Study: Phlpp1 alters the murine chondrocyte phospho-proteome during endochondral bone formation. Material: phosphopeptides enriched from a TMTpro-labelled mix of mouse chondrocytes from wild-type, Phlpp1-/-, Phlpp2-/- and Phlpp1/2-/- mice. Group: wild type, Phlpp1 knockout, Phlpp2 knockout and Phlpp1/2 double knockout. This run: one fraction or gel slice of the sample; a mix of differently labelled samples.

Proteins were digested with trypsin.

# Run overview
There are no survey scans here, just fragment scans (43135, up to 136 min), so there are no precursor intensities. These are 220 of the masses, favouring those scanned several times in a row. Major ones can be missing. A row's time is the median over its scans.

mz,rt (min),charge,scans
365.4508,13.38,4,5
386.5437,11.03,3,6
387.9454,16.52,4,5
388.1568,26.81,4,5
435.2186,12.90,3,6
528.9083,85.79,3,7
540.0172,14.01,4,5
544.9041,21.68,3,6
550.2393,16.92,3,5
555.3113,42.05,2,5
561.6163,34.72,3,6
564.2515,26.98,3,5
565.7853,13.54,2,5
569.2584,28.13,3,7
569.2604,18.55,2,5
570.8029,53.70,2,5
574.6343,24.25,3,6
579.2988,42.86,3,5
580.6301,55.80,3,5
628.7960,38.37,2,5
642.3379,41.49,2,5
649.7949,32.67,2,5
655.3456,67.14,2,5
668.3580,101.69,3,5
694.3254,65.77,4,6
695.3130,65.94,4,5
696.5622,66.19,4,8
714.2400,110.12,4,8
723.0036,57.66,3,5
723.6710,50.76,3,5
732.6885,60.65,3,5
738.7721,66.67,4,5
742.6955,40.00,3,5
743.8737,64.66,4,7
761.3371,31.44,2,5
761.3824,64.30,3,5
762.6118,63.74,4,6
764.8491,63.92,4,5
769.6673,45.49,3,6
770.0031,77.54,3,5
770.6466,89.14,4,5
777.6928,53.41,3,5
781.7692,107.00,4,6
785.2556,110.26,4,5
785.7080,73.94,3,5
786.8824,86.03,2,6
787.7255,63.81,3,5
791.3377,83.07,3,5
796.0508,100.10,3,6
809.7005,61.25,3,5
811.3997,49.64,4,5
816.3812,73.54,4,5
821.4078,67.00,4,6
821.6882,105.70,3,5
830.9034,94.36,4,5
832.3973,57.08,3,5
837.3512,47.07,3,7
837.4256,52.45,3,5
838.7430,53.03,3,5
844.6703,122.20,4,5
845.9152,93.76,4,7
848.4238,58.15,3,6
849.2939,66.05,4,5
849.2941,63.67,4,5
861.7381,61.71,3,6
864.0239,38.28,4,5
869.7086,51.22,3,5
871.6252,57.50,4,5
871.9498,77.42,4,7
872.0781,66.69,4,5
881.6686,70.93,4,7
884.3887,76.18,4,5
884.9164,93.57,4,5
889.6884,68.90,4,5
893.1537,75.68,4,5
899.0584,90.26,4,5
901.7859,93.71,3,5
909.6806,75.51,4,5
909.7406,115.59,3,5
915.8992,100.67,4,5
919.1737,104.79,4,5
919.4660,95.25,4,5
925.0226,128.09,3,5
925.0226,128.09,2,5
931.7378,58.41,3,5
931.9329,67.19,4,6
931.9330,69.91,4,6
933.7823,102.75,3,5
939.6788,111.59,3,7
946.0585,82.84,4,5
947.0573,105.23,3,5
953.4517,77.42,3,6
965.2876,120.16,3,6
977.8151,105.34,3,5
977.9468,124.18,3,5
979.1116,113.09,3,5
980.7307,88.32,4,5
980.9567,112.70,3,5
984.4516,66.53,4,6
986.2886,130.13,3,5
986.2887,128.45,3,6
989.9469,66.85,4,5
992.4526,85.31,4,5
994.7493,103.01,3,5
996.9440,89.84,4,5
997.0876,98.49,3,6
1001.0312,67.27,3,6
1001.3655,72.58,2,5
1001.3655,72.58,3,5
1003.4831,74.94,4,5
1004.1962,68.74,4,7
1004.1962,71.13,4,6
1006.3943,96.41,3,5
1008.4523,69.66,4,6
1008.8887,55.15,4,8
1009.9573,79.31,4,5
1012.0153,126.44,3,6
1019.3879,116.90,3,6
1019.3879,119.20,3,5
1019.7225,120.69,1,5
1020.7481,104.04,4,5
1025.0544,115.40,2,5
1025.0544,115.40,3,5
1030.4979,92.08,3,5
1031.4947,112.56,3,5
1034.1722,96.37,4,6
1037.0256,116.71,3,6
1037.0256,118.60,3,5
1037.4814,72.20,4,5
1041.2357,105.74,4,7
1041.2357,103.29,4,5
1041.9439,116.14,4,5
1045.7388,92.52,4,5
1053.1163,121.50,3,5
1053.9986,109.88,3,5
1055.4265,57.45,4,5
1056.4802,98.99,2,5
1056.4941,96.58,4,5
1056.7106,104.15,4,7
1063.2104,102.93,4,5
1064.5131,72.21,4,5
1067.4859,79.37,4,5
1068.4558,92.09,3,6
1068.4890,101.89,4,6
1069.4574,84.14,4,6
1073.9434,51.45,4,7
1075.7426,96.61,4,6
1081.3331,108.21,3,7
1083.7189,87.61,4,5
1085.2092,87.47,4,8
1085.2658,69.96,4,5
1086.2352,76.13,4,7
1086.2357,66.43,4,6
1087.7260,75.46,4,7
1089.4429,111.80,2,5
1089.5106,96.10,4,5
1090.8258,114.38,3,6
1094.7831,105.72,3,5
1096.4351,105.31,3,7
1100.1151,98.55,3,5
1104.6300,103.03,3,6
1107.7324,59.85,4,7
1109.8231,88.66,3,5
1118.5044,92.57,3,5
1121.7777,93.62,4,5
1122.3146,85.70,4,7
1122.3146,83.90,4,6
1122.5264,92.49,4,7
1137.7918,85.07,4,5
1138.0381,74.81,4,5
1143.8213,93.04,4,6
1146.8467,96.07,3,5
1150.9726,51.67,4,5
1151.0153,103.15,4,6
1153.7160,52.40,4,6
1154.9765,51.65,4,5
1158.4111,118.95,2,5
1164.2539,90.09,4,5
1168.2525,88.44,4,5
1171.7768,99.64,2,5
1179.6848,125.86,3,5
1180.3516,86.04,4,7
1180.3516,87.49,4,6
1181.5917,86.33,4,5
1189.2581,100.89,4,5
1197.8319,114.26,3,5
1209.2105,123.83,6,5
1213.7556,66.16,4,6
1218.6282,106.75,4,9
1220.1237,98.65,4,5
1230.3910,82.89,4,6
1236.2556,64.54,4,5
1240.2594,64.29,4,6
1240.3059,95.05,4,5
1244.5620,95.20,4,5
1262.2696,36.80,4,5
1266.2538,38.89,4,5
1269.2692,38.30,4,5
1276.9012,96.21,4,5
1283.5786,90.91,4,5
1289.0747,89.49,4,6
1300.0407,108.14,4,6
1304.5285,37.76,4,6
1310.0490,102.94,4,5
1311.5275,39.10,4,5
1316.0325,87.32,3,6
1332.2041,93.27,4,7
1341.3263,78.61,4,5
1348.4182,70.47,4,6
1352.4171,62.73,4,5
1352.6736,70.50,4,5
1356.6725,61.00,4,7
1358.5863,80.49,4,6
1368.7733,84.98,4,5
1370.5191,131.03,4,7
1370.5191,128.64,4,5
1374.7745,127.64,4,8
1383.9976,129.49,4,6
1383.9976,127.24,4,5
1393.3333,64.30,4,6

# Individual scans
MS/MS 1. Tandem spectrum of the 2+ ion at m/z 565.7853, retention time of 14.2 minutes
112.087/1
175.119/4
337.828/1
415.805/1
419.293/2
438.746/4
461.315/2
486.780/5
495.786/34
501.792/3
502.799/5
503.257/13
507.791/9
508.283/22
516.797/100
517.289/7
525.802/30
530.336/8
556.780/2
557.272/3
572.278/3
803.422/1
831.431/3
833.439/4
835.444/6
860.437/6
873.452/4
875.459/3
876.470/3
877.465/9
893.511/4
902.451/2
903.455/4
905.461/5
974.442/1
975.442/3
First choice: [TMTpro]-RS[Phospho]PSGSR, 95%
Source protein: U2 snRNP-associated SURP motif-containing protein (U2surp, Q6NV83) (or a close relative)
Interpreted peaks: 175.119 y1, 503.257 y5, 461.315 b1, 572.278 y6-H3PO4, 530.336 b2-H3PO4, 516.797 prec-H3PO4 2+, 556.780 prec-H2O 2+, 557.272 prec-NH3 2+, 112.087 imm R-NH3

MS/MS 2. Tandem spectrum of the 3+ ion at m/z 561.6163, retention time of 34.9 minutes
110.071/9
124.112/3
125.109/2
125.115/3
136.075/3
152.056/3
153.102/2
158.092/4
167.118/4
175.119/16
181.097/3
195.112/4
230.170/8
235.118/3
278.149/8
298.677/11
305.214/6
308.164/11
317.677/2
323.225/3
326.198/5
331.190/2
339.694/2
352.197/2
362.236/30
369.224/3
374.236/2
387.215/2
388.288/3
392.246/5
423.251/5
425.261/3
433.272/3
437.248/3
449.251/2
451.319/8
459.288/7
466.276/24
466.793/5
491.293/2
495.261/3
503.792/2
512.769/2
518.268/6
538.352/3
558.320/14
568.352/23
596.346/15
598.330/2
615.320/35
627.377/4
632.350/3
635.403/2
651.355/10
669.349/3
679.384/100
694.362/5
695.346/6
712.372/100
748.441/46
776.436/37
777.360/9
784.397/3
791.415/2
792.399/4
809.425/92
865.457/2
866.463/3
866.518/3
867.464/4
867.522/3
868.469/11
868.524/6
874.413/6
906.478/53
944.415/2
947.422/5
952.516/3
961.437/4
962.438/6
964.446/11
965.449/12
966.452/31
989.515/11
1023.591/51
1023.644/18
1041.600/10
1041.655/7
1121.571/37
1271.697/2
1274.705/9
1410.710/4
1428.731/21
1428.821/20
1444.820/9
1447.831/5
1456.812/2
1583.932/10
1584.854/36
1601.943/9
First choice: [TMTpro]-GPHT[Phospho]PPPPGAAGSR, 99%
Source protein: Protein Noxp20 (Fam114a1, Q9D281)
Interpreted peaks: 175.119 y1, 518.268 y6, 615.320 y7, 308.164 y7 2+, 712.372 y8, 809.425 y9, 906.478 y10, 362.236 b1, 459.288 b2, 596.346 b3, 298.677 b3 2+, 777.360 b4, 874.413 b5, 158.092 y1-NH3, 694.362 y8-H2O, 695.346 y8-NH3, 791.415 y9-H2O, 792.399 y9-NH3, 989.515 y11-H3PO4, 495.261 y11-H3PO4 2+, 679.384 b4-H3PO4, 776.436 b5-H3PO4, 437.248 b6-H3PO4 2+, 598.330 b10-H3PO4 2+, 568.352 a3, 167.118 internal-PP-CO, 195.112 internal-PP, 235.118 internal-PH, 110.071 imm H, 305.214 tag ion

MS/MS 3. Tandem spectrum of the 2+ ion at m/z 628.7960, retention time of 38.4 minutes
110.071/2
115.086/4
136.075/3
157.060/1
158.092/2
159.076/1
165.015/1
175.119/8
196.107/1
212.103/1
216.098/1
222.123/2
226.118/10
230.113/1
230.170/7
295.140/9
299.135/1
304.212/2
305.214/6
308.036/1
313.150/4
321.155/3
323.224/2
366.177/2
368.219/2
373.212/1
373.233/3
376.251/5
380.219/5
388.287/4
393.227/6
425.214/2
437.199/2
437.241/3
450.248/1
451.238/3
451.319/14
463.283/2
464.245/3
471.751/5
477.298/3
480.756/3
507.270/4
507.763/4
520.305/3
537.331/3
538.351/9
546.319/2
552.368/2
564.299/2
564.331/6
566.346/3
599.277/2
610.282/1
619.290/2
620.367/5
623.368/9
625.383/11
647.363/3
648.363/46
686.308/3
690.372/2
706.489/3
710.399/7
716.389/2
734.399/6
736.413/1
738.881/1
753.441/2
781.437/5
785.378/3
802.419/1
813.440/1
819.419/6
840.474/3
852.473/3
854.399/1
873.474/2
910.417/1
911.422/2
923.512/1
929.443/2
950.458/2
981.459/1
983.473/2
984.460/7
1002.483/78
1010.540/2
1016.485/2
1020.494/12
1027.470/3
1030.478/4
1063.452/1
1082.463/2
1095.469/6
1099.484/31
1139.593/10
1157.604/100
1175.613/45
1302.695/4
First choice: [TMTpro]-S[Phospho]VSSSSYR, 90%
Source protein: Vimentin (Vim, P20152)
Interpreted peaks: 175.119 y1, 425.214 y3, 599.277 y5, 686.308 y6, 785.378 y7, 1082.463 b7, 158.092 y1-NH3, 321.155 y2-NH3, 647.363 b4-H3PO4, 734.399 b5-H3PO4, 136.075 imm Y, 305.214 tag ion

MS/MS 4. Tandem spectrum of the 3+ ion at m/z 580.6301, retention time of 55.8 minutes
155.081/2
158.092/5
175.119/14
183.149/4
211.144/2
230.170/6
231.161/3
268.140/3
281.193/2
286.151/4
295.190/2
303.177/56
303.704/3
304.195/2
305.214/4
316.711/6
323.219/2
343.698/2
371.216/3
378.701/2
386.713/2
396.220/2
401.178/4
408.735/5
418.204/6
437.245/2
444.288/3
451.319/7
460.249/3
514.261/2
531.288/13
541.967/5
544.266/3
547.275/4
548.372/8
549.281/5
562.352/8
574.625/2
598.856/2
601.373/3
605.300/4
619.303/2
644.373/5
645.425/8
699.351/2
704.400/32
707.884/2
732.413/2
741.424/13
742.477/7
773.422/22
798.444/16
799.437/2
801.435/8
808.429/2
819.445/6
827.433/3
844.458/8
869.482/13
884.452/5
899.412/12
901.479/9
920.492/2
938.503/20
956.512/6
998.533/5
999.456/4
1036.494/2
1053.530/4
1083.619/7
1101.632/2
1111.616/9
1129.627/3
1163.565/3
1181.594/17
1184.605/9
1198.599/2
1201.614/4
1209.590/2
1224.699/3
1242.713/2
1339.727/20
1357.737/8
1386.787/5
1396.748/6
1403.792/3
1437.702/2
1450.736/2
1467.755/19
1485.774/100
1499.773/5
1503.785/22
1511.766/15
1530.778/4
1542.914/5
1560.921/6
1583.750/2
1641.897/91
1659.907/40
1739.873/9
First choice: [TMTpro]-RQDS[Phospho]AGPILDGAR, 99%
Source protein: Cingulin-like protein 1 (Cgnl1, Q6AW69)
Interpreted peaks: 175.119 y1, 303.177 y3, 418.204 y4, 531.288 y5, 644.373 y6, 741.424 y7, 371.216 y7 2+, 798.444 y8, 869.482 y9, 231.161 b1 2+, 295.190 b2 2+, 704.400 b3, 999.456 b6, 1209.590 b8, 605.300 b8 2+, 1437.702 b10, 158.092 y1-NH3, 286.151 y3-NH3, 401.178 y4-NH3, 514.261 y5-NH3, 938.503 y10-H3PO4, 1053.530 y11-H3PO4, 1181.594 y12-H3PO4, 343.698 b3-H2O 2+, 773.422 b4-H3PO4, 844.458 b5-H3PO4, 901.479 b6-H3PO4, 998.533 b7-H3PO4, 1111.616 b8-H3PO4, 1224.699 b9-H3PO4, 1339.727 b10-H3PO4, 1396.748 b11-H3PO4, 574.625 prec-H2O 3+, 1739.873 prec, 305.214 tag ion

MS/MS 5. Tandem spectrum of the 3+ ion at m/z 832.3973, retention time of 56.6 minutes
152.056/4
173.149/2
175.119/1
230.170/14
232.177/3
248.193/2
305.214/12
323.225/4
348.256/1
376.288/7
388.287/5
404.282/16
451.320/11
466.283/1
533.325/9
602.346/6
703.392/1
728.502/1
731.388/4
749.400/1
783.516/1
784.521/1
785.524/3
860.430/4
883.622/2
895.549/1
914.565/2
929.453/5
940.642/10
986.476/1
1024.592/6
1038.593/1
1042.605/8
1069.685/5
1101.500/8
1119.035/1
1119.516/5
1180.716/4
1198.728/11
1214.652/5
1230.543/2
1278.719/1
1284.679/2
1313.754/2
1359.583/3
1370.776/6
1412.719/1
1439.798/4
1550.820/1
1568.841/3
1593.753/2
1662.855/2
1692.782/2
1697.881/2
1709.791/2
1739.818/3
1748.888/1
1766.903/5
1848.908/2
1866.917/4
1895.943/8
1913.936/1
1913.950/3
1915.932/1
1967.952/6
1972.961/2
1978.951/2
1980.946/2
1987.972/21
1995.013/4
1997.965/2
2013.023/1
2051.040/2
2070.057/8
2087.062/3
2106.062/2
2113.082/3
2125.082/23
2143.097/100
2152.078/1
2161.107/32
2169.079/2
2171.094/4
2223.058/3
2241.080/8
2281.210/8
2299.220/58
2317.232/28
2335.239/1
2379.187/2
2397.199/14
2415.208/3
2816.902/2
First choice: [TMTpro]-VES[Phospho]EES[Phospho]GDEEGK[TMTpro]K[TMTpro], 99%
Source protein: Protein phosphatase 1 regulatory subunit 7 (Ppp1r7, Q3UM45)
Interpreted peaks: 451.320 y1, 883.622 y2, 940.642 y3, 1069.685 y4, 1198.728 y5, 1313.754 y6, 1370.776 y7, 404.282 b1, 533.325 b2, 1180.716 y5-H2O, 1439.798 y8-H3PO4, 1568.841 y9-H3PO4, 1697.881 y10-H3PO4, 602.346 b3-H3PO4, 731.388 b4-H3PO4, 860.430 b5-H3PO4, 376.288 a1, 305.214 tag ion

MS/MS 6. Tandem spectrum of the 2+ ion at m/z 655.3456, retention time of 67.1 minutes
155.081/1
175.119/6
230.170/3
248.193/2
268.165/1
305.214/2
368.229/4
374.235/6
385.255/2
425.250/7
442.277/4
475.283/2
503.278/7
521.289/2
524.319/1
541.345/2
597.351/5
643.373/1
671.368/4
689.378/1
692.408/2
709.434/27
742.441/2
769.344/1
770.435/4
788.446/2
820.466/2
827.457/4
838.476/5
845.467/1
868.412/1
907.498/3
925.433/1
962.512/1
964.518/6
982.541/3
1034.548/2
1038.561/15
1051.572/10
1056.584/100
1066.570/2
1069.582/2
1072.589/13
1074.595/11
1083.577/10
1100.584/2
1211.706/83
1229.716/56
First choice: [TMTpro]-S[Phospho]EPAVGPLR, 99%
Source protein: Isoform 5 of Sorbin and SH3 domain-containing protein 2 (Sorbs2, Q3UTJ2-5) (or a close relative)
Interpreted peaks: 175.119 y1, 385.255 y3, 442.277 y4, 541.345 y5, 709.434 y7, 838.476 y8, 769.344 b4, 868.412 b5, 925.433 b6, 368.229 y3-NH3, 425.250 y4-NH3, 524.319 y5-NH3, 692.408 y7-NH3, 820.466 y8-H2O, 503.278 b2-H3PO4, 671.368 b4-H3PO4, 770.435 b5-H3PO4, 827.457 b6-H3PO4, 305.214 tag ion

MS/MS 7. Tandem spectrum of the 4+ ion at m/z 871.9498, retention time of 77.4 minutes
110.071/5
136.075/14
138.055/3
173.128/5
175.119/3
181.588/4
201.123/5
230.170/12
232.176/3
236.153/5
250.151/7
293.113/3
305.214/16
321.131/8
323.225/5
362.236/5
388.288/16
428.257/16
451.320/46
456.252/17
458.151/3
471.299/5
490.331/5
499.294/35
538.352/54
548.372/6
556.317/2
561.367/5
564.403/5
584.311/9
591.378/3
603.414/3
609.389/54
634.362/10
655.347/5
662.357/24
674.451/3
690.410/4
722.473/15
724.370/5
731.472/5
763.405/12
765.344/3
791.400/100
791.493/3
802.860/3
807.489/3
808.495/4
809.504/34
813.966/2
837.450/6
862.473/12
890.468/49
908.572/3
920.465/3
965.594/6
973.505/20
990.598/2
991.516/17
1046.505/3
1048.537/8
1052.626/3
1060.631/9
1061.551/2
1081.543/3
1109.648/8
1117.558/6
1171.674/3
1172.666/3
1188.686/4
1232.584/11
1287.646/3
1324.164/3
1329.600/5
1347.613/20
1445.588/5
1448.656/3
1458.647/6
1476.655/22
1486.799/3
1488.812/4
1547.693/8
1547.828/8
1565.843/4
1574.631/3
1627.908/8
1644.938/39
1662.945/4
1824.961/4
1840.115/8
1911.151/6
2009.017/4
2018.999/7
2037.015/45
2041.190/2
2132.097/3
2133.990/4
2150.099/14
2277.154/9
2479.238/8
First choice: [TMTpro]-GHYEVTGS[Phospho]DDEAGK[TMTpro]LQGSGVSLASK[TMTpro], 99%
Source protein: AHNAK nucleoprotein (Ahnak, E9Q616)
Interpreted peaks: 451.320 y1, 538.352 y2, 609.389 y3, 722.473 y4, 809.504 y5, 908.572 y6, 965.594 y7, 1052.626 y8, 1109.648 y9, 1840.115 y13, 1911.151 y14, 362.236 b1, 499.294 b2, 250.151 b2 2+, 662.357 b3, 791.400 b4, 890.468 b5, 991.516 b6, 1048.537 b7, 1445.588 b10, 1574.631 b11, 591.378 y3-H2O, 791.493 y5-H2O, 973.505 b6-H2O, 1117.558 b8-H3PO4, 1232.584 b9-H3PO4, 1347.613 b10-H3PO4, 1476.655 b11-H3PO4, 1547.693 b12-H3PO4, 802.860 b13-H3PO4 2+, 2037.015 b14-H3PO4, 2150.099 b15-H3PO4, 2479.238 b19-H3PO4, 471.299 a2, 634.362 a3, 763.405 a4, 862.473 a5, 173.128 internal-VT-CO, 201.123 internal-VT, 293.113 internal-YE, 490.331 internal-GK[TMTpro], 561.367 internal-AGK[TMTpro], 603.414 internal-GK[TMTpro]L, 674.451 internal-K[TMTpro]LQ, 690.410 internal-EAGK[TMTpro], 731.472 internal-GK[TMTpro]LQ, 110.071 imm H, 136.075 imm Y, 305.214 tag ion

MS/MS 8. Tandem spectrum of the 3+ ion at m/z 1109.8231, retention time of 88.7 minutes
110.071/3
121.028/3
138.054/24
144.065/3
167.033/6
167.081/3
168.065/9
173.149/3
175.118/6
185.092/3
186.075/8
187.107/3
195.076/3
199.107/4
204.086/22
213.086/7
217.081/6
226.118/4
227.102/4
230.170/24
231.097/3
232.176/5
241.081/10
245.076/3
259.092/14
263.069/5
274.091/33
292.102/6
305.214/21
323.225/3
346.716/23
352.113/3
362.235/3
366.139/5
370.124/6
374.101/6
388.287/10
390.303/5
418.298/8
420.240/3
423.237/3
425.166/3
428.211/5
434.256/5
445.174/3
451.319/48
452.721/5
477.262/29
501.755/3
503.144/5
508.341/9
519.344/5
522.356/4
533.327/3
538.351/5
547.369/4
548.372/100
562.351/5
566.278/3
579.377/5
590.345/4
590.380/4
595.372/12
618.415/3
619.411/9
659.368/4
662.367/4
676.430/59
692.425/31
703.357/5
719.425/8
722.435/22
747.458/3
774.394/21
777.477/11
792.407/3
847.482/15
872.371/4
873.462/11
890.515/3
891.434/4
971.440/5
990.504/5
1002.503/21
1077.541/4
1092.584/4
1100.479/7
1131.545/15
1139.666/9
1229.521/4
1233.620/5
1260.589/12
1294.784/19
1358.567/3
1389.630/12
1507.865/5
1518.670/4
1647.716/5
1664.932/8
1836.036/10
First choice: [TMTpro]-GDLS[Phospho]DVEEEEEEEM[Oxidation]DVDEATGAPK[TMTpro], 99%
Source protein: Paired amphipathic helix protein Sin3a (Sin3a, Q60520)
Interpreted peaks: 451.319 y1, 548.372 y2, 619.411 y3, 676.430 y4, 777.477 y5, 1092.584 y8, 362.235 b1, 477.262 b2, 590.345 b3, 872.371 b5, 971.440 b6, 1100.479 b7, 1229.521 b8, 1358.567 b9, 659.368 b4-H3PO4, 774.394 b5-H3PO4, 873.462 b6-H3PO4, 1002.503 b7-H3PO4, 1131.545 b8-H3PO4, 1260.589 b9-H3PO4, 1389.630 b10-H3PO4, 1518.670 b11-H3PO4, 1647.716 b12-H3PO4, 562.351 a3, 217.081 internal-DE-CO, 226.118 internal-GAP, 231.097 internal-EE-CO, 241.081 internal-EE-H2O, 245.076 internal-DE, 259.092 internal-EE, 263.069 internal-M[Oxidation]D, 305.214 tag ion

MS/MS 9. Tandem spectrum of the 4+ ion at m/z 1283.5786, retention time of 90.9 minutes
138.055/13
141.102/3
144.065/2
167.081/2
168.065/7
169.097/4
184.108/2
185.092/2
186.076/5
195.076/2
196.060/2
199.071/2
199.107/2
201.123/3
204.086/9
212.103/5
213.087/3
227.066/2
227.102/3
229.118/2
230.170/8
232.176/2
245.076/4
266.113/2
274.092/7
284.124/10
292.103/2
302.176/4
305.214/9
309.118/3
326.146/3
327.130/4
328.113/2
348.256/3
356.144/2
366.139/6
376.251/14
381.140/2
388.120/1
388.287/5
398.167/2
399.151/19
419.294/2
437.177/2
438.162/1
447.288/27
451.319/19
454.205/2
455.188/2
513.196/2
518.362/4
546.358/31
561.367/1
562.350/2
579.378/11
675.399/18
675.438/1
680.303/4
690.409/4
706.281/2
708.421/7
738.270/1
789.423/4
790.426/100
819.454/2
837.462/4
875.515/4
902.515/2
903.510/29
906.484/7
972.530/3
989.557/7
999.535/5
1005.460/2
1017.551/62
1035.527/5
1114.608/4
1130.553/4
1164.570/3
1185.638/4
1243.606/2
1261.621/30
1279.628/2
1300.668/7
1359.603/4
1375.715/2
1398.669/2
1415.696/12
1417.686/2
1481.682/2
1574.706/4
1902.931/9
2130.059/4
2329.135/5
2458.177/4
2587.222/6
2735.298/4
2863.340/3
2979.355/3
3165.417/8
First choice: [TMTpro]-AAVEDINPADDPNNQGEDEFEEAEQVREENLPEES[Phospho]EEQK[TMTpro], 99%
Source protein: Golgi integral membrane protein 4 (Golim4, Q8BXA1)
Interpreted peaks: 451.319 y1, 579.378 y2, 708.421 y3, 837.462 y4, 1359.603 y8, 680.303 y8 2+, 376.251 b1, 447.288 b2, 546.358 b3, 675.399 b4, 790.426 b5, 903.510 b6, 1017.551 b7, 1114.608 b8, 1185.638 b9, 1300.668 b10, 1415.696 b11, 561.367 y2-H2O, 562.350 y2-NH3, 690.409 y3-H2O, 819.454 y4-H2O, 906.484 y5-H3PO4, 1035.527 y6-H3PO4, 1164.570 y7-H3PO4, 1261.621 y8-H3PO4, 1902.931 y13-H3PO4, 2130.059 y15-H3PO4, 2735.298 y20-H3PO4, 2979.355 y22-H3PO4, 3165.417 y24-H3PO4, 999.535 b7-H2O, 1398.669 b11-NH3, 348.256 a1, 419.294 a2, 518.362 a3, 875.515 a6, 989.557 a7, 141.102 internal-PA-CO, 169.097 internal-PA, 184.108 internal-NP-CO, 185.092 internal-DP-CO, 199.107 internal-PE-CO, 201.123 internal-VE-CO, 212.103 internal-NP, 213.087 internal-DP, 227.066 internal-ED-H2O, 227.102 internal-PE, 229.118 internal-VE, 245.076 internal-ED, 284.124 internal-PAD, 326.146 internal-PNN, 327.130 internal-DPN, 328.113 internal-DDP, 356.144 internal-PEE, 398.167 internal-NPAD, 399.151 internal-PADD, 454.205 internal-PNNQ, 305.214 tag ion

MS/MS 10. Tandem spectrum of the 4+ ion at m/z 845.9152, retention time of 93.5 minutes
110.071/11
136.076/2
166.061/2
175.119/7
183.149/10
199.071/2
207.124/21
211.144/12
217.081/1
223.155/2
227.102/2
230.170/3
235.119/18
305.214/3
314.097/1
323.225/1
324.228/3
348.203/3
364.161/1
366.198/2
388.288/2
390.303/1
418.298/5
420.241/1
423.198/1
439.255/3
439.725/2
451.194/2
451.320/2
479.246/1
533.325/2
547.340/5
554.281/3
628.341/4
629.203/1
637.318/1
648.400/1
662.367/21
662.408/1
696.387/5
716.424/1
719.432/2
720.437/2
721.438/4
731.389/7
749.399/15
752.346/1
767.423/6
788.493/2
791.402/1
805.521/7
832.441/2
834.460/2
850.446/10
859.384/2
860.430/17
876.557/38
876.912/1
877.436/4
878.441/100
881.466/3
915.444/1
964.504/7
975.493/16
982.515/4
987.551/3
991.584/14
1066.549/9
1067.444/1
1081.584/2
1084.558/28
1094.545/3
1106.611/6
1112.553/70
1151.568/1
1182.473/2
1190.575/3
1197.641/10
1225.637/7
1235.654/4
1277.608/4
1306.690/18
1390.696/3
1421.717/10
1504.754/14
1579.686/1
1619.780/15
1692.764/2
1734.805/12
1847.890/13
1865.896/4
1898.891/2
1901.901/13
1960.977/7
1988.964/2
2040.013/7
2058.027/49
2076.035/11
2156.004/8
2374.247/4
First choice: [TMTpro]-IEDSEPHIPLIDDT[Phospho]DAEDDAPTK[TMTpro]R, 99%
Source protein: Plasma membrane calcium-transporting ATPase 1 (Atp2b1, G5E829)
Interpreted peaks: 175.119 y1, 805.521 y4, 876.557 y5, 991.584 y6, 1106.611 y7, 1235.654 y8, 1306.690 y9, 1421.717 y10, 859.384 y12 2+, 2156.004 y16, 418.298 b1, 547.340 b2, 662.367 b3, 749.399 b4, 878.441 b5, 975.493 b6, 1112.553 b7, 1225.637 b8, 832.441 b12 2+, 788.493 y4-NH3, 1504.754 y11-H3PO4, 1619.780 y12-H3PO4, 1734.805 y13-H3PO4, 1847.890 y14-H3PO4, 1960.977 y15-H3PO4, 2058.027 y16-H3PO4, 731.389 b4-H2O, 860.430 b5-H2O, 1094.545 b7-H2O, 390.303 a1, 850.446 a5, 1084.558 a7, 1197.641 a8, 183.149 internal-IP-CO, 199.071 internal-SE-H2O, 207.124 internal-PH-CO, 211.144 internal-IP, 217.081 internal-SE, 227.102 internal-EP, 235.119 internal-PH, 324.228 internal-IPL, 348.203 internal-PHI, 364.161 internal-EPH, 439.255 internal-PLID, 451.194 internal-SEPH, 554.281 internal-PLIDD, 110.071 imm H, 305.214 tag ion

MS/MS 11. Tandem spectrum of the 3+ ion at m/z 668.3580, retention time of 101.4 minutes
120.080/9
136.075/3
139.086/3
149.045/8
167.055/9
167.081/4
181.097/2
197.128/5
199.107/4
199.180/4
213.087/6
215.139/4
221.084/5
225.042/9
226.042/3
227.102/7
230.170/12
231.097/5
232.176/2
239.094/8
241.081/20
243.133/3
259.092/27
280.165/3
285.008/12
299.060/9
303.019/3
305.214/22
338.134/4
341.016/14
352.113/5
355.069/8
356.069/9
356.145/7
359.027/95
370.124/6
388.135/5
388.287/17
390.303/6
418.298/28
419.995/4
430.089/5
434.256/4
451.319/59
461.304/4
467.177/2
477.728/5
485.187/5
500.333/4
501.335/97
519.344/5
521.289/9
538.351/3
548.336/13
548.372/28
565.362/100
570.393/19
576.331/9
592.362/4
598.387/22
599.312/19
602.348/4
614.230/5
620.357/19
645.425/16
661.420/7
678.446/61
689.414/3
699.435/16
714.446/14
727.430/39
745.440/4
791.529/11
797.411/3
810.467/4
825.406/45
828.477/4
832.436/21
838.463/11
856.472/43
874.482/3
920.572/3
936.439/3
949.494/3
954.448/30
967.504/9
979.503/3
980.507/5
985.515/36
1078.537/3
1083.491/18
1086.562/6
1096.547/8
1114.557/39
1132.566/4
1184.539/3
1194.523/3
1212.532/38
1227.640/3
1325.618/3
First choice: [TMTpro]-LT[Phospho]PEEEEILNK[TMTpro], 99%
Source protein: Small ribosomal subunit protein eS8 (Rps8, P62242)
Interpreted peaks: 451.319 y1, 565.362 y2, 678.446 y3, 791.529 y4, 920.572 y5, 418.298 b1, 599.312 b2, 825.406 b4, 954.448 b5, 1083.491 b6, 1212.532 b7, 1325.618 b8, 548.336 y2-NH3, 661.420 y3-NH3, 501.335 b2-H3PO4, 598.387 b3-H3PO4, 727.430 b4-H3PO4, 856.472 b5-H3PO4, 936.439 b5-H2O, 985.515 b6-H3PO4, 1114.557 b7-H3PO4, 1194.523 b7-H2O, 1227.640 b8-H3PO4, 390.303 a1, 797.411 a4, 1184.539 a7, 199.107 internal-PE-CO, 215.139 internal-EI-CO, 227.102 internal-PE, 231.097 internal-EE-CO, 241.081 internal-EE-H2O, 243.133 internal-EI, 259.092 internal-EE, 338.134 internal-PEE-H2O, 356.145 internal-PEE, 370.124 internal-EEE-H2O, 388.135 internal-EEE, 485.187 internal-PEEE, 614.230 internal-PEEEE, 305.214 tag ion

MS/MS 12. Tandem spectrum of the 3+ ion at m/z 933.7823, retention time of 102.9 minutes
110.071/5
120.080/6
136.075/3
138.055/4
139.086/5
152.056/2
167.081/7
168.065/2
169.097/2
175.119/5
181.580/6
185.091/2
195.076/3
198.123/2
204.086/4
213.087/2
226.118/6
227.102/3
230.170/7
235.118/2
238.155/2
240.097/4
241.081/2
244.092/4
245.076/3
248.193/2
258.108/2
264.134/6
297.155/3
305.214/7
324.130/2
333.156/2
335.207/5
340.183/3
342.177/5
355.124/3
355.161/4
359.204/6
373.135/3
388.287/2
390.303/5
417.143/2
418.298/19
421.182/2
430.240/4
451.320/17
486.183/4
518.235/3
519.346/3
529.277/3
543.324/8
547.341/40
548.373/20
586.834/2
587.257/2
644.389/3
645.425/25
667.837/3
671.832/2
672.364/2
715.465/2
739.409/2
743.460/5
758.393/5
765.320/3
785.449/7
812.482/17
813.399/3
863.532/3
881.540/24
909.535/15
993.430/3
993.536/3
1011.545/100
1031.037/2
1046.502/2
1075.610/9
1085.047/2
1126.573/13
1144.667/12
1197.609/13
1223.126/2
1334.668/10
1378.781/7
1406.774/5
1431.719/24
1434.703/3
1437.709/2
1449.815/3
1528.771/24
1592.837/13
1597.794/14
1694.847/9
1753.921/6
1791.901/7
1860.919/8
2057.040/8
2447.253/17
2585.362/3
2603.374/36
First choice: [TMTpro]-LEPVS[Phospho]PPS[Phospho]PPHADPELELAPSR, 99%
Source protein: Nuclear receptor corepressor 2 (Ncor2, Q9WU42)
Interpreted peaks: 175.119 y1, 359.204 y3, 430.240 y4, 543.324 y5, 672.364 y6, 785.449 y7, 1011.545 y9, 1126.573 y10, 1197.609 y11, 1334.668 y12, 667.837 y12 2+, 1431.719 y13, 1528.771 y14, 418.298 b1, 547.341 b2, 644.389 b3, 743.460 b4, 342.177 y3-NH3, 993.536 y9-H2O, 1597.794 y15-H3PO4, 1694.847 y16-H3PO4, 1791.901 y17-H3PO4, 812.482 b5-H3PO4, 909.535 b6-H3PO4, 390.303 a1, 519.346 a2, 715.465 a4, 167.081 internal-PS-H2O, 169.097 internal-AP, 185.091 internal-PS, 213.087 internal-DP, 227.102 internal-EP, 235.118 internal-PH, 324.130 internal-HAD, 340.183 internal-PEL, 421.182 internal-PHAD, 518.235 internal-PPHAD, 110.071 imm H, 305.214 tag ion

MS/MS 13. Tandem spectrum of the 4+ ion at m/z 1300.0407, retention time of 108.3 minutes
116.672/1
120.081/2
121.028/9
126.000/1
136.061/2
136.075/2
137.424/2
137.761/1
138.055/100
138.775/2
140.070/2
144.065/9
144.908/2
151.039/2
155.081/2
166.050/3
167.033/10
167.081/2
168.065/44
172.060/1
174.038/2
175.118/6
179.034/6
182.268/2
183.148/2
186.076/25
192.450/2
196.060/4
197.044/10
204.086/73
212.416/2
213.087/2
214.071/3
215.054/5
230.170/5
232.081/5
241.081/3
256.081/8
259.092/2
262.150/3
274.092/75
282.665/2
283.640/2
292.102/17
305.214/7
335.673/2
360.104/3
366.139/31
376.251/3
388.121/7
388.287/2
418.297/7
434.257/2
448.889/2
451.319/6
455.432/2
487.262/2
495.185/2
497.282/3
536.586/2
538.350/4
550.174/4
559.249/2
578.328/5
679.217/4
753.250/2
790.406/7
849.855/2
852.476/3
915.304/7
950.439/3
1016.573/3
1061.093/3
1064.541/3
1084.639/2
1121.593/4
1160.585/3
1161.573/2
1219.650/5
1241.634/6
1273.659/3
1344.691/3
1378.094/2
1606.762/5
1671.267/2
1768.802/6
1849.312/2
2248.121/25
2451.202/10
First choice: [TMTpro]-LC[Carbamidomethyl]PDC[Carbamidomethyl]PLLAPLN[Glycan:HexNAc5Hex6NeuAc4]DSR, 90%
Source protein: Alpha-2-HS-glycoprotein (AHSG, P12763, Bos taurus), a common contaminant
Interpreted peaks: 175.118 y1, 262.150 y2, 418.297 b1, 578.328 b2, 790.406 b4, 950.439 b5, 1273.659 b8, 1344.691 b9, 138.055 HexNAc fragment, 144.065 HexNAc fragment, 168.065 HexNAc-2H2O, 186.076 HexNAc-H2O, 204.086 HexNAc, 274.092 NeuAc-H2O, 292.102 NeuAc, 366.139 HexHexNAc, 2248.121 Y1, 2451.202 Y2, 213.087 internal-PD, 305.214 tag ion

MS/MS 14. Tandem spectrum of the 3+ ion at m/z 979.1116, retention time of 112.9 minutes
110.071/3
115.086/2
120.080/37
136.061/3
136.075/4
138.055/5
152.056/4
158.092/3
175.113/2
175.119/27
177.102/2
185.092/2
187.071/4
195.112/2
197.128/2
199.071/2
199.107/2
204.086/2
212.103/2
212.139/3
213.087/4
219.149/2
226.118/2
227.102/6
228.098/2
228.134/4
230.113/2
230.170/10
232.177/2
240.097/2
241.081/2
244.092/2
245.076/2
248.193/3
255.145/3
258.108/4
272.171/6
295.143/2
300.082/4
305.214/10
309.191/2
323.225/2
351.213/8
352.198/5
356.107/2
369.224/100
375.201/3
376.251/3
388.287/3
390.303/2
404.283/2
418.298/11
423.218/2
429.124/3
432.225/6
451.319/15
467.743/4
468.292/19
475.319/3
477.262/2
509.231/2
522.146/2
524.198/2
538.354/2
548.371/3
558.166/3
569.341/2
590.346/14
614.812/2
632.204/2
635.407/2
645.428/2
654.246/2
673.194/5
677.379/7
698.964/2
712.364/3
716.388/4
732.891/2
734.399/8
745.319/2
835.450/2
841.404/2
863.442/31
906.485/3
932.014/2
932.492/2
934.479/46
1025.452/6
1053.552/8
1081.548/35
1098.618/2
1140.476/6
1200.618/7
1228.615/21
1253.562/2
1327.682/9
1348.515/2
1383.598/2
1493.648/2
First choice: [TMTpro]-LGDSGEAFFVQELDS[Phospho]DEEDVPPR, 99%
Source protein: Phosphatidate phosphatase LPIN3 (Lpin3, Q99PI4)
Interpreted peaks: 175.119 y1, 272.171 y2, 369.224 y3, 468.292 y4, 712.364 y6, 841.404 y7, 418.298 b1, 475.319 b2, 590.346 b3, 677.379 b4, 734.399 b5, 863.442 b6, 934.479 b7, 1081.548 b8, 1228.615 b9, 1327.682 b10, 158.092 y1-NH3, 255.145 y2-NH3, 351.213 y3-H2O, 352.198 y3-NH3, 1025.452 y9-H3PO4, 1140.476 y10-H3PO4, 1253.562 y11-H3PO4, 716.388 b5-H2O, 390.303 a1, 835.450 a6, 906.485 a7, 1053.552 a8, 1200.618 a9, 187.071 internal-GE, 195.112 internal-PP, 197.128 internal-VP, 228.134 internal-VQ, 230.113 internal-QE-CO, 240.097 internal-QE-H2O, 245.076 internal-DE, 258.108 internal-QE, 295.143 internal-FF, 375.201 internal-FVQ, 120.080 imm F, 305.214 tag ion

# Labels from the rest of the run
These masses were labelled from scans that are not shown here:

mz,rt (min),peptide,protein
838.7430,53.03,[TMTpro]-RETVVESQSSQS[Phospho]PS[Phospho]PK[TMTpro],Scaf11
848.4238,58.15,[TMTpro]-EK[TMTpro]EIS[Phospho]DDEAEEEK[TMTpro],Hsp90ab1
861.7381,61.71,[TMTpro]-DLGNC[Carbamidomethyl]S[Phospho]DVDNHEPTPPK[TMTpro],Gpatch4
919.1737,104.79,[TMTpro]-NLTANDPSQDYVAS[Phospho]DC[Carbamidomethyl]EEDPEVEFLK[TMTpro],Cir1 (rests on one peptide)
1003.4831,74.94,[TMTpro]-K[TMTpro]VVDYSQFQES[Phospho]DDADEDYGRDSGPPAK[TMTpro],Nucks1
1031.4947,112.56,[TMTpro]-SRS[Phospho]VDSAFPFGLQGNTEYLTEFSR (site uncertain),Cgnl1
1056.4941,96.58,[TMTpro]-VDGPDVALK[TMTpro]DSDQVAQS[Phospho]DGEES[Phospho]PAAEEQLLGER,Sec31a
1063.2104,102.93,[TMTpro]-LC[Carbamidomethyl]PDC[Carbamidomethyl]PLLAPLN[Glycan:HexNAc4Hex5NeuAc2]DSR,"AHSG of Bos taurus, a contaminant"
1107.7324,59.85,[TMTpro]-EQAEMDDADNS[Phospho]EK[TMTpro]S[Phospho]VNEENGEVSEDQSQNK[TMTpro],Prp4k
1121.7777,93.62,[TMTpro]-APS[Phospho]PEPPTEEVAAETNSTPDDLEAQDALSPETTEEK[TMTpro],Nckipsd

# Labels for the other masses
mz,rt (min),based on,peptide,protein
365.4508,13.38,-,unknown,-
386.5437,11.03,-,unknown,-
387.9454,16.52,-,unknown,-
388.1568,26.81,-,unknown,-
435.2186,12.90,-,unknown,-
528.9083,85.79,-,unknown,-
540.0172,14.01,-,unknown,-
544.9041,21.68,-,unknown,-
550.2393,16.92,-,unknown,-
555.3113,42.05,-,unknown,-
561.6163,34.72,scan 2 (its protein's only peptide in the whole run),[TMTpro]-GPHT[Phospho]PPPPGAAGSR,Fam114a1 (rests on one peptide)
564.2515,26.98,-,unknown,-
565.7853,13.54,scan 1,[TMTpro]-RS[Phospho]PSGSR,U2surp (or a close relative)
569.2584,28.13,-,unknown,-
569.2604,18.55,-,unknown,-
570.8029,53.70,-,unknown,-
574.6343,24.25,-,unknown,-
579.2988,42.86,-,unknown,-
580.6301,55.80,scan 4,[TMTpro]-RQDS[Phospho]AGPILDGAR,Cgnl1
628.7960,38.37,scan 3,[TMTpro]-S[Phospho]VSSSSYR,Vim
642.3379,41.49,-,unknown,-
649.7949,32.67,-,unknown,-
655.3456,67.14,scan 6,[TMTpro]-S[Phospho]EPAVGPLR,Sorbs2 (or a close relative)
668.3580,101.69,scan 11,[TMTpro]-LT[Phospho]PEEEEILNK[TMTpro],Rps8
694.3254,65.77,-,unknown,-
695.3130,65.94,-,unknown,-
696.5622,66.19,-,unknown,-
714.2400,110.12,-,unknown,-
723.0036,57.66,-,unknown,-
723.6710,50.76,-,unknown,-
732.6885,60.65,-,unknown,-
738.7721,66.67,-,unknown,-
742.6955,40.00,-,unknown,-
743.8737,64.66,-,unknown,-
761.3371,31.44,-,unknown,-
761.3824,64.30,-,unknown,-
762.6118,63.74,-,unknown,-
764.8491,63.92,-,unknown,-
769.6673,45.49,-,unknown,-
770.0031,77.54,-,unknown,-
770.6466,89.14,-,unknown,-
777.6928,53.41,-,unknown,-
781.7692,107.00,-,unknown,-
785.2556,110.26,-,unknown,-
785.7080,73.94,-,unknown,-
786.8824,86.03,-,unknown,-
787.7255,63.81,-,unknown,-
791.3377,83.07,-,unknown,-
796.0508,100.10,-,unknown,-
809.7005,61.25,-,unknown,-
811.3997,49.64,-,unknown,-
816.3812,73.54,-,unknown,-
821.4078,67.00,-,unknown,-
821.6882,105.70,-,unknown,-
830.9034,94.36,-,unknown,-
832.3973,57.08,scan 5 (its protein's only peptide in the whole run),[TMTpro]-VES[Phospho]EES[Phospho]GDEEGK[TMTpro]K[TMTpro],Ppp1r7 (rests on one peptide)
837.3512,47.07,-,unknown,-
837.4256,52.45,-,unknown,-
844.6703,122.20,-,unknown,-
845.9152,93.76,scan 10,[TMTpro]-IEDSEPHIPLIDDT[Phospho]DAEDDAPTK[TMTpro]R,Atp2b1
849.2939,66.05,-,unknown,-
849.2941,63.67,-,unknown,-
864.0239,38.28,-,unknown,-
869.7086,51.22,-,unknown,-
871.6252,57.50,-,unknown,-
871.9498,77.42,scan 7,[TMTpro]-GHYEVTGS[Phospho]DDEAGK[TMTpro]LQGSGVSLASK[TMTpro],Ahnak
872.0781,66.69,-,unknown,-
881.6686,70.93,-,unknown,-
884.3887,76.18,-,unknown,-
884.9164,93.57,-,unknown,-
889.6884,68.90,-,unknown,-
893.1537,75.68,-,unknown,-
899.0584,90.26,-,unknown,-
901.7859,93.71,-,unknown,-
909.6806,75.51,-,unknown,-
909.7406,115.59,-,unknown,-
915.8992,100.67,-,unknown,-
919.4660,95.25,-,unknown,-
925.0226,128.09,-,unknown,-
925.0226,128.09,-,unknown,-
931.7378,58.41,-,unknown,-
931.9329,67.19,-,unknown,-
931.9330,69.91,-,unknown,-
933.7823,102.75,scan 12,[TMTpro]-LEPVS[Phospho]PPS[Phospho]PPHADPELELAPSR,Ncor2
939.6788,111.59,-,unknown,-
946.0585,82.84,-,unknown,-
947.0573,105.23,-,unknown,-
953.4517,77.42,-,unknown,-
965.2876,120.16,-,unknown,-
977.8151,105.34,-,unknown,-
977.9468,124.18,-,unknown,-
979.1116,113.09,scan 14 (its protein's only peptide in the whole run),[TMTpro]-LGDSGEAFFVQELDS[Phospho]DEEDVPPR,Lpin3 (rests on one peptide)
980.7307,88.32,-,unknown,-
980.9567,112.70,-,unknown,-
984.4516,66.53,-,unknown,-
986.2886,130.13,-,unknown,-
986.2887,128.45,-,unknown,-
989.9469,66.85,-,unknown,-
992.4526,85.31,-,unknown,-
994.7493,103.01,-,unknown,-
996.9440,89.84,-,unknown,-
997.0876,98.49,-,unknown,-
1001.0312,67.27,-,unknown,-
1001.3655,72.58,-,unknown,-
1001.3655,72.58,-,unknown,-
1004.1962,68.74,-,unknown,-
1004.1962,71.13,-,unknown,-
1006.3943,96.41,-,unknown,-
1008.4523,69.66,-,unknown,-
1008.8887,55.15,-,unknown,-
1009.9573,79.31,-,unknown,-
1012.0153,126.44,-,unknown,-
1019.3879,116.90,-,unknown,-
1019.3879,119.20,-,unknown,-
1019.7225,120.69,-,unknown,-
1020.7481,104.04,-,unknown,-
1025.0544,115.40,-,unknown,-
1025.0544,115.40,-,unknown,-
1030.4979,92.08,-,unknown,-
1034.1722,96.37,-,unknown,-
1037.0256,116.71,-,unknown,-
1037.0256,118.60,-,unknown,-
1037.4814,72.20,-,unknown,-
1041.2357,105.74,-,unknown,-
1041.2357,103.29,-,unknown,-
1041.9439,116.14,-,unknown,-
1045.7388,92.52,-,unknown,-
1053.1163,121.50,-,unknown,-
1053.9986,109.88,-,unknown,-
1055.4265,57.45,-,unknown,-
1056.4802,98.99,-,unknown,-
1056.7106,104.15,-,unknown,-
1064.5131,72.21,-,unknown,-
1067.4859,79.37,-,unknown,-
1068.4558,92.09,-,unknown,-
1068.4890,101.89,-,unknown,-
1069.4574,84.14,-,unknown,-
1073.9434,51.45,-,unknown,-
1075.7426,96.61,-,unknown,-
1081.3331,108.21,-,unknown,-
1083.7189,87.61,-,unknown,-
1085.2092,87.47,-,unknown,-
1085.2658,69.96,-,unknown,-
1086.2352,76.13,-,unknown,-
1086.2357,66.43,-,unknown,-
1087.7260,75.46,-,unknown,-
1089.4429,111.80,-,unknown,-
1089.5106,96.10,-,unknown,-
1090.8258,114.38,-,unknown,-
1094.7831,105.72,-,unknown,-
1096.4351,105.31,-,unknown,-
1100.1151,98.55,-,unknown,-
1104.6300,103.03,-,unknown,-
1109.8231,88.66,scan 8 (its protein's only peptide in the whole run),[TMTpro]-GDLS[Phospho]DVEEEEEEEM[Oxidation]DVDEATGAPK[TMTpro],Sin3a (rests on one peptide)
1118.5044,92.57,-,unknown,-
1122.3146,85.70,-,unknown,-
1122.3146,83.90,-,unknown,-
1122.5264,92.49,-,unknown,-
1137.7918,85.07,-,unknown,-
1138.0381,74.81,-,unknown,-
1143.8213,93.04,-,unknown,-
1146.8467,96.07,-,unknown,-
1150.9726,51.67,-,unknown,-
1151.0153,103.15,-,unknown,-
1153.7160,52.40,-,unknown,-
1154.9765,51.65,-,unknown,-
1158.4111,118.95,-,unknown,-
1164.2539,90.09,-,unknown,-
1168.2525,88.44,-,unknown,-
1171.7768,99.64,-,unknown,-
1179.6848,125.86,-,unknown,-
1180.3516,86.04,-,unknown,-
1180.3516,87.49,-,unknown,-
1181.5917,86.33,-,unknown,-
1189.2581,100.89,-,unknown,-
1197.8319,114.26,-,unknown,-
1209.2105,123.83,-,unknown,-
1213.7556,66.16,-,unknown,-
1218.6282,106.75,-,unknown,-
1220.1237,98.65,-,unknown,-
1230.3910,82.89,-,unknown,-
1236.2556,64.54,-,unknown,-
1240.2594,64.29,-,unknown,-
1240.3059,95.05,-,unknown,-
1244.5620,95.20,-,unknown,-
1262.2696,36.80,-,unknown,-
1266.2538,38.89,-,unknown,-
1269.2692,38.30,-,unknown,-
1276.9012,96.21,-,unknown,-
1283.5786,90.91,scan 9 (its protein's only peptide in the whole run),[TMTpro]-AAVEDINPADDPNNQGEDEFEEAEQVREENLPEES[Phospho]EEQK[TMTpro],Golim4 (rests on one peptide)
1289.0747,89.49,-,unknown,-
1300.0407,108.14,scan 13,[TMTpro]-LC[Carbamidomethyl]PDC[Carbamidomethyl]PLLAPLN[Glycan:HexNAc5Hex6NeuAc4]DSR,"AHSG of Bos taurus, a contaminant"
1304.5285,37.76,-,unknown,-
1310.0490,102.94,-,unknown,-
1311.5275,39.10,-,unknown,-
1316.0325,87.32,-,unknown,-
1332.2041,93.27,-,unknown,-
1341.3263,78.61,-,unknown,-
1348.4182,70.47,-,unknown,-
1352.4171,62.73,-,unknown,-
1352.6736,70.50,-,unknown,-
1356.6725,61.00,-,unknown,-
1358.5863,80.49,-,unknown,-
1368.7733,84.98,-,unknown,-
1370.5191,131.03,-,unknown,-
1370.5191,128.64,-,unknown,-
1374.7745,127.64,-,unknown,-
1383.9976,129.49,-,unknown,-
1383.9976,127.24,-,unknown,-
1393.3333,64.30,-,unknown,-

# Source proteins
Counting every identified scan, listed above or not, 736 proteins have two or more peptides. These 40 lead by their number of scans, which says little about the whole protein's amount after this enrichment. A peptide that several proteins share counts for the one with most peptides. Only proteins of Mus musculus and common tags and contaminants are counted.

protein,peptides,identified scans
"Serine/arginine repetitive matrix protein 2 (Srrm2, Q8BTI8)",44,143
"Large ribosomal subunit protein uL10 (Rplp0, P14869)",5,104
"Heat shock protein HSP 90-beta (Hsp90ab1, P11499)",10,88
"Elongation factor 1-beta (Eef1b, O70251)",3,82
"High mobility group protein HMG-I/HMG-Y (Hmga1, P17095)",3,79
"AHNAK nucleoprotein (Ahnak, E9Q616)",30,78
"Serine/arginine repetitive matrix protein 1 (Srrm1, Q52KI8)",30,75
"Cofilin-1 (Cfl1, P18760)",2,73
"Transcription intermediary factor 1-beta (Trim28, Q62318)",3,51
"Nucleolar protein 56 (Nop56, Q9D6Z1)",6,49
"Thyroid hormone receptor-associated protein 3 (Thrap3, Q569Z6)",16,41
"Nuclear ubiquitous casein and cyclin-dependent kinase substrate 1 (Nucks1, Q80XU3)",7,41
"Phosducin-like protein 3 (Pdcl3, Q8BVF2)",2,36
"Hepatoma-derived growth factor-related protein 2 (Hdgfl2, Q3UMU9)",7,35
"Splicing factor 3B subunit 2 (Sf3b2, Q3UJB0)",2,35
"Heterogeneous nuclear ribonucleoprotein K (Hnrnpk, P61979)",6,33
"Vimentin (Vim, P20152)",12,31
"Eukaryotic translation initiation factor 4B (Eif4b, Q8BGD9)",10,31
"La-related protein 1 (Larp1, Q6ZQ58)",13,29
"SWI/SNF complex subunit SMARCC2 (Smarcc2, Q6PDG5)",4,28
"Catenin alpha-1 (Ctnna1, P26231)",3,28
"Bcl-2-associated transcription factor 1 (Bclaf1, Q8K019)",13,27
"Heat shock protein HSP 90-alpha (Hsp90aa1, P07901)",9,27
"Protein IWS1 homolog (Iws1, Q8C1D8)",3,27
"Cordon-bleu protein-like 1 (Cobll1, Q3UMF0)",10,26
"Nucleolin (Ncl, P09405)",14,25
"Prelamin-A/C (Lmna, P48678)",8,25
"Nucleophosmin (Npm1, Q61937)",10,23
"Protein transport protein Sec31A (Sec31a, Q3UPL0)",6,23
"Plectin (Plec, Q9QXS1)",10,22
"Eukaryotic translation initiation factor 4 gamma 1 (Eif4g1, Q6NZJ6)",7,22
"Endoplasmic reticulum chaperone BiP (Hspa5, P20029)",7,22
"DNA replication licensing factor MCM2 (Mcm2, P97310)",6,21
"Enhancer of mRNA-decapping protein 4 (Edc4, Q3UJB9)",3,21
"Survival motor neuron protein (Smn1, P97801)",2,21
"182 kDa tankyrase-1-binding protein (Tnks1bp1, P58871)",6,20
"E3 ubiquitin-protein ligase NEDD4 (Nedd4, P46935)",5,20
"Pleckstrin homology-like domain family B member 1 (Phldb1, Q6PDH0)",7,19
"Y-box-binding protein 1 (Ybx1, P62960)",7,19
"Apoptotic chromatin condensation inducer in the nucleus (Acin1, Q9JIX8)",6,19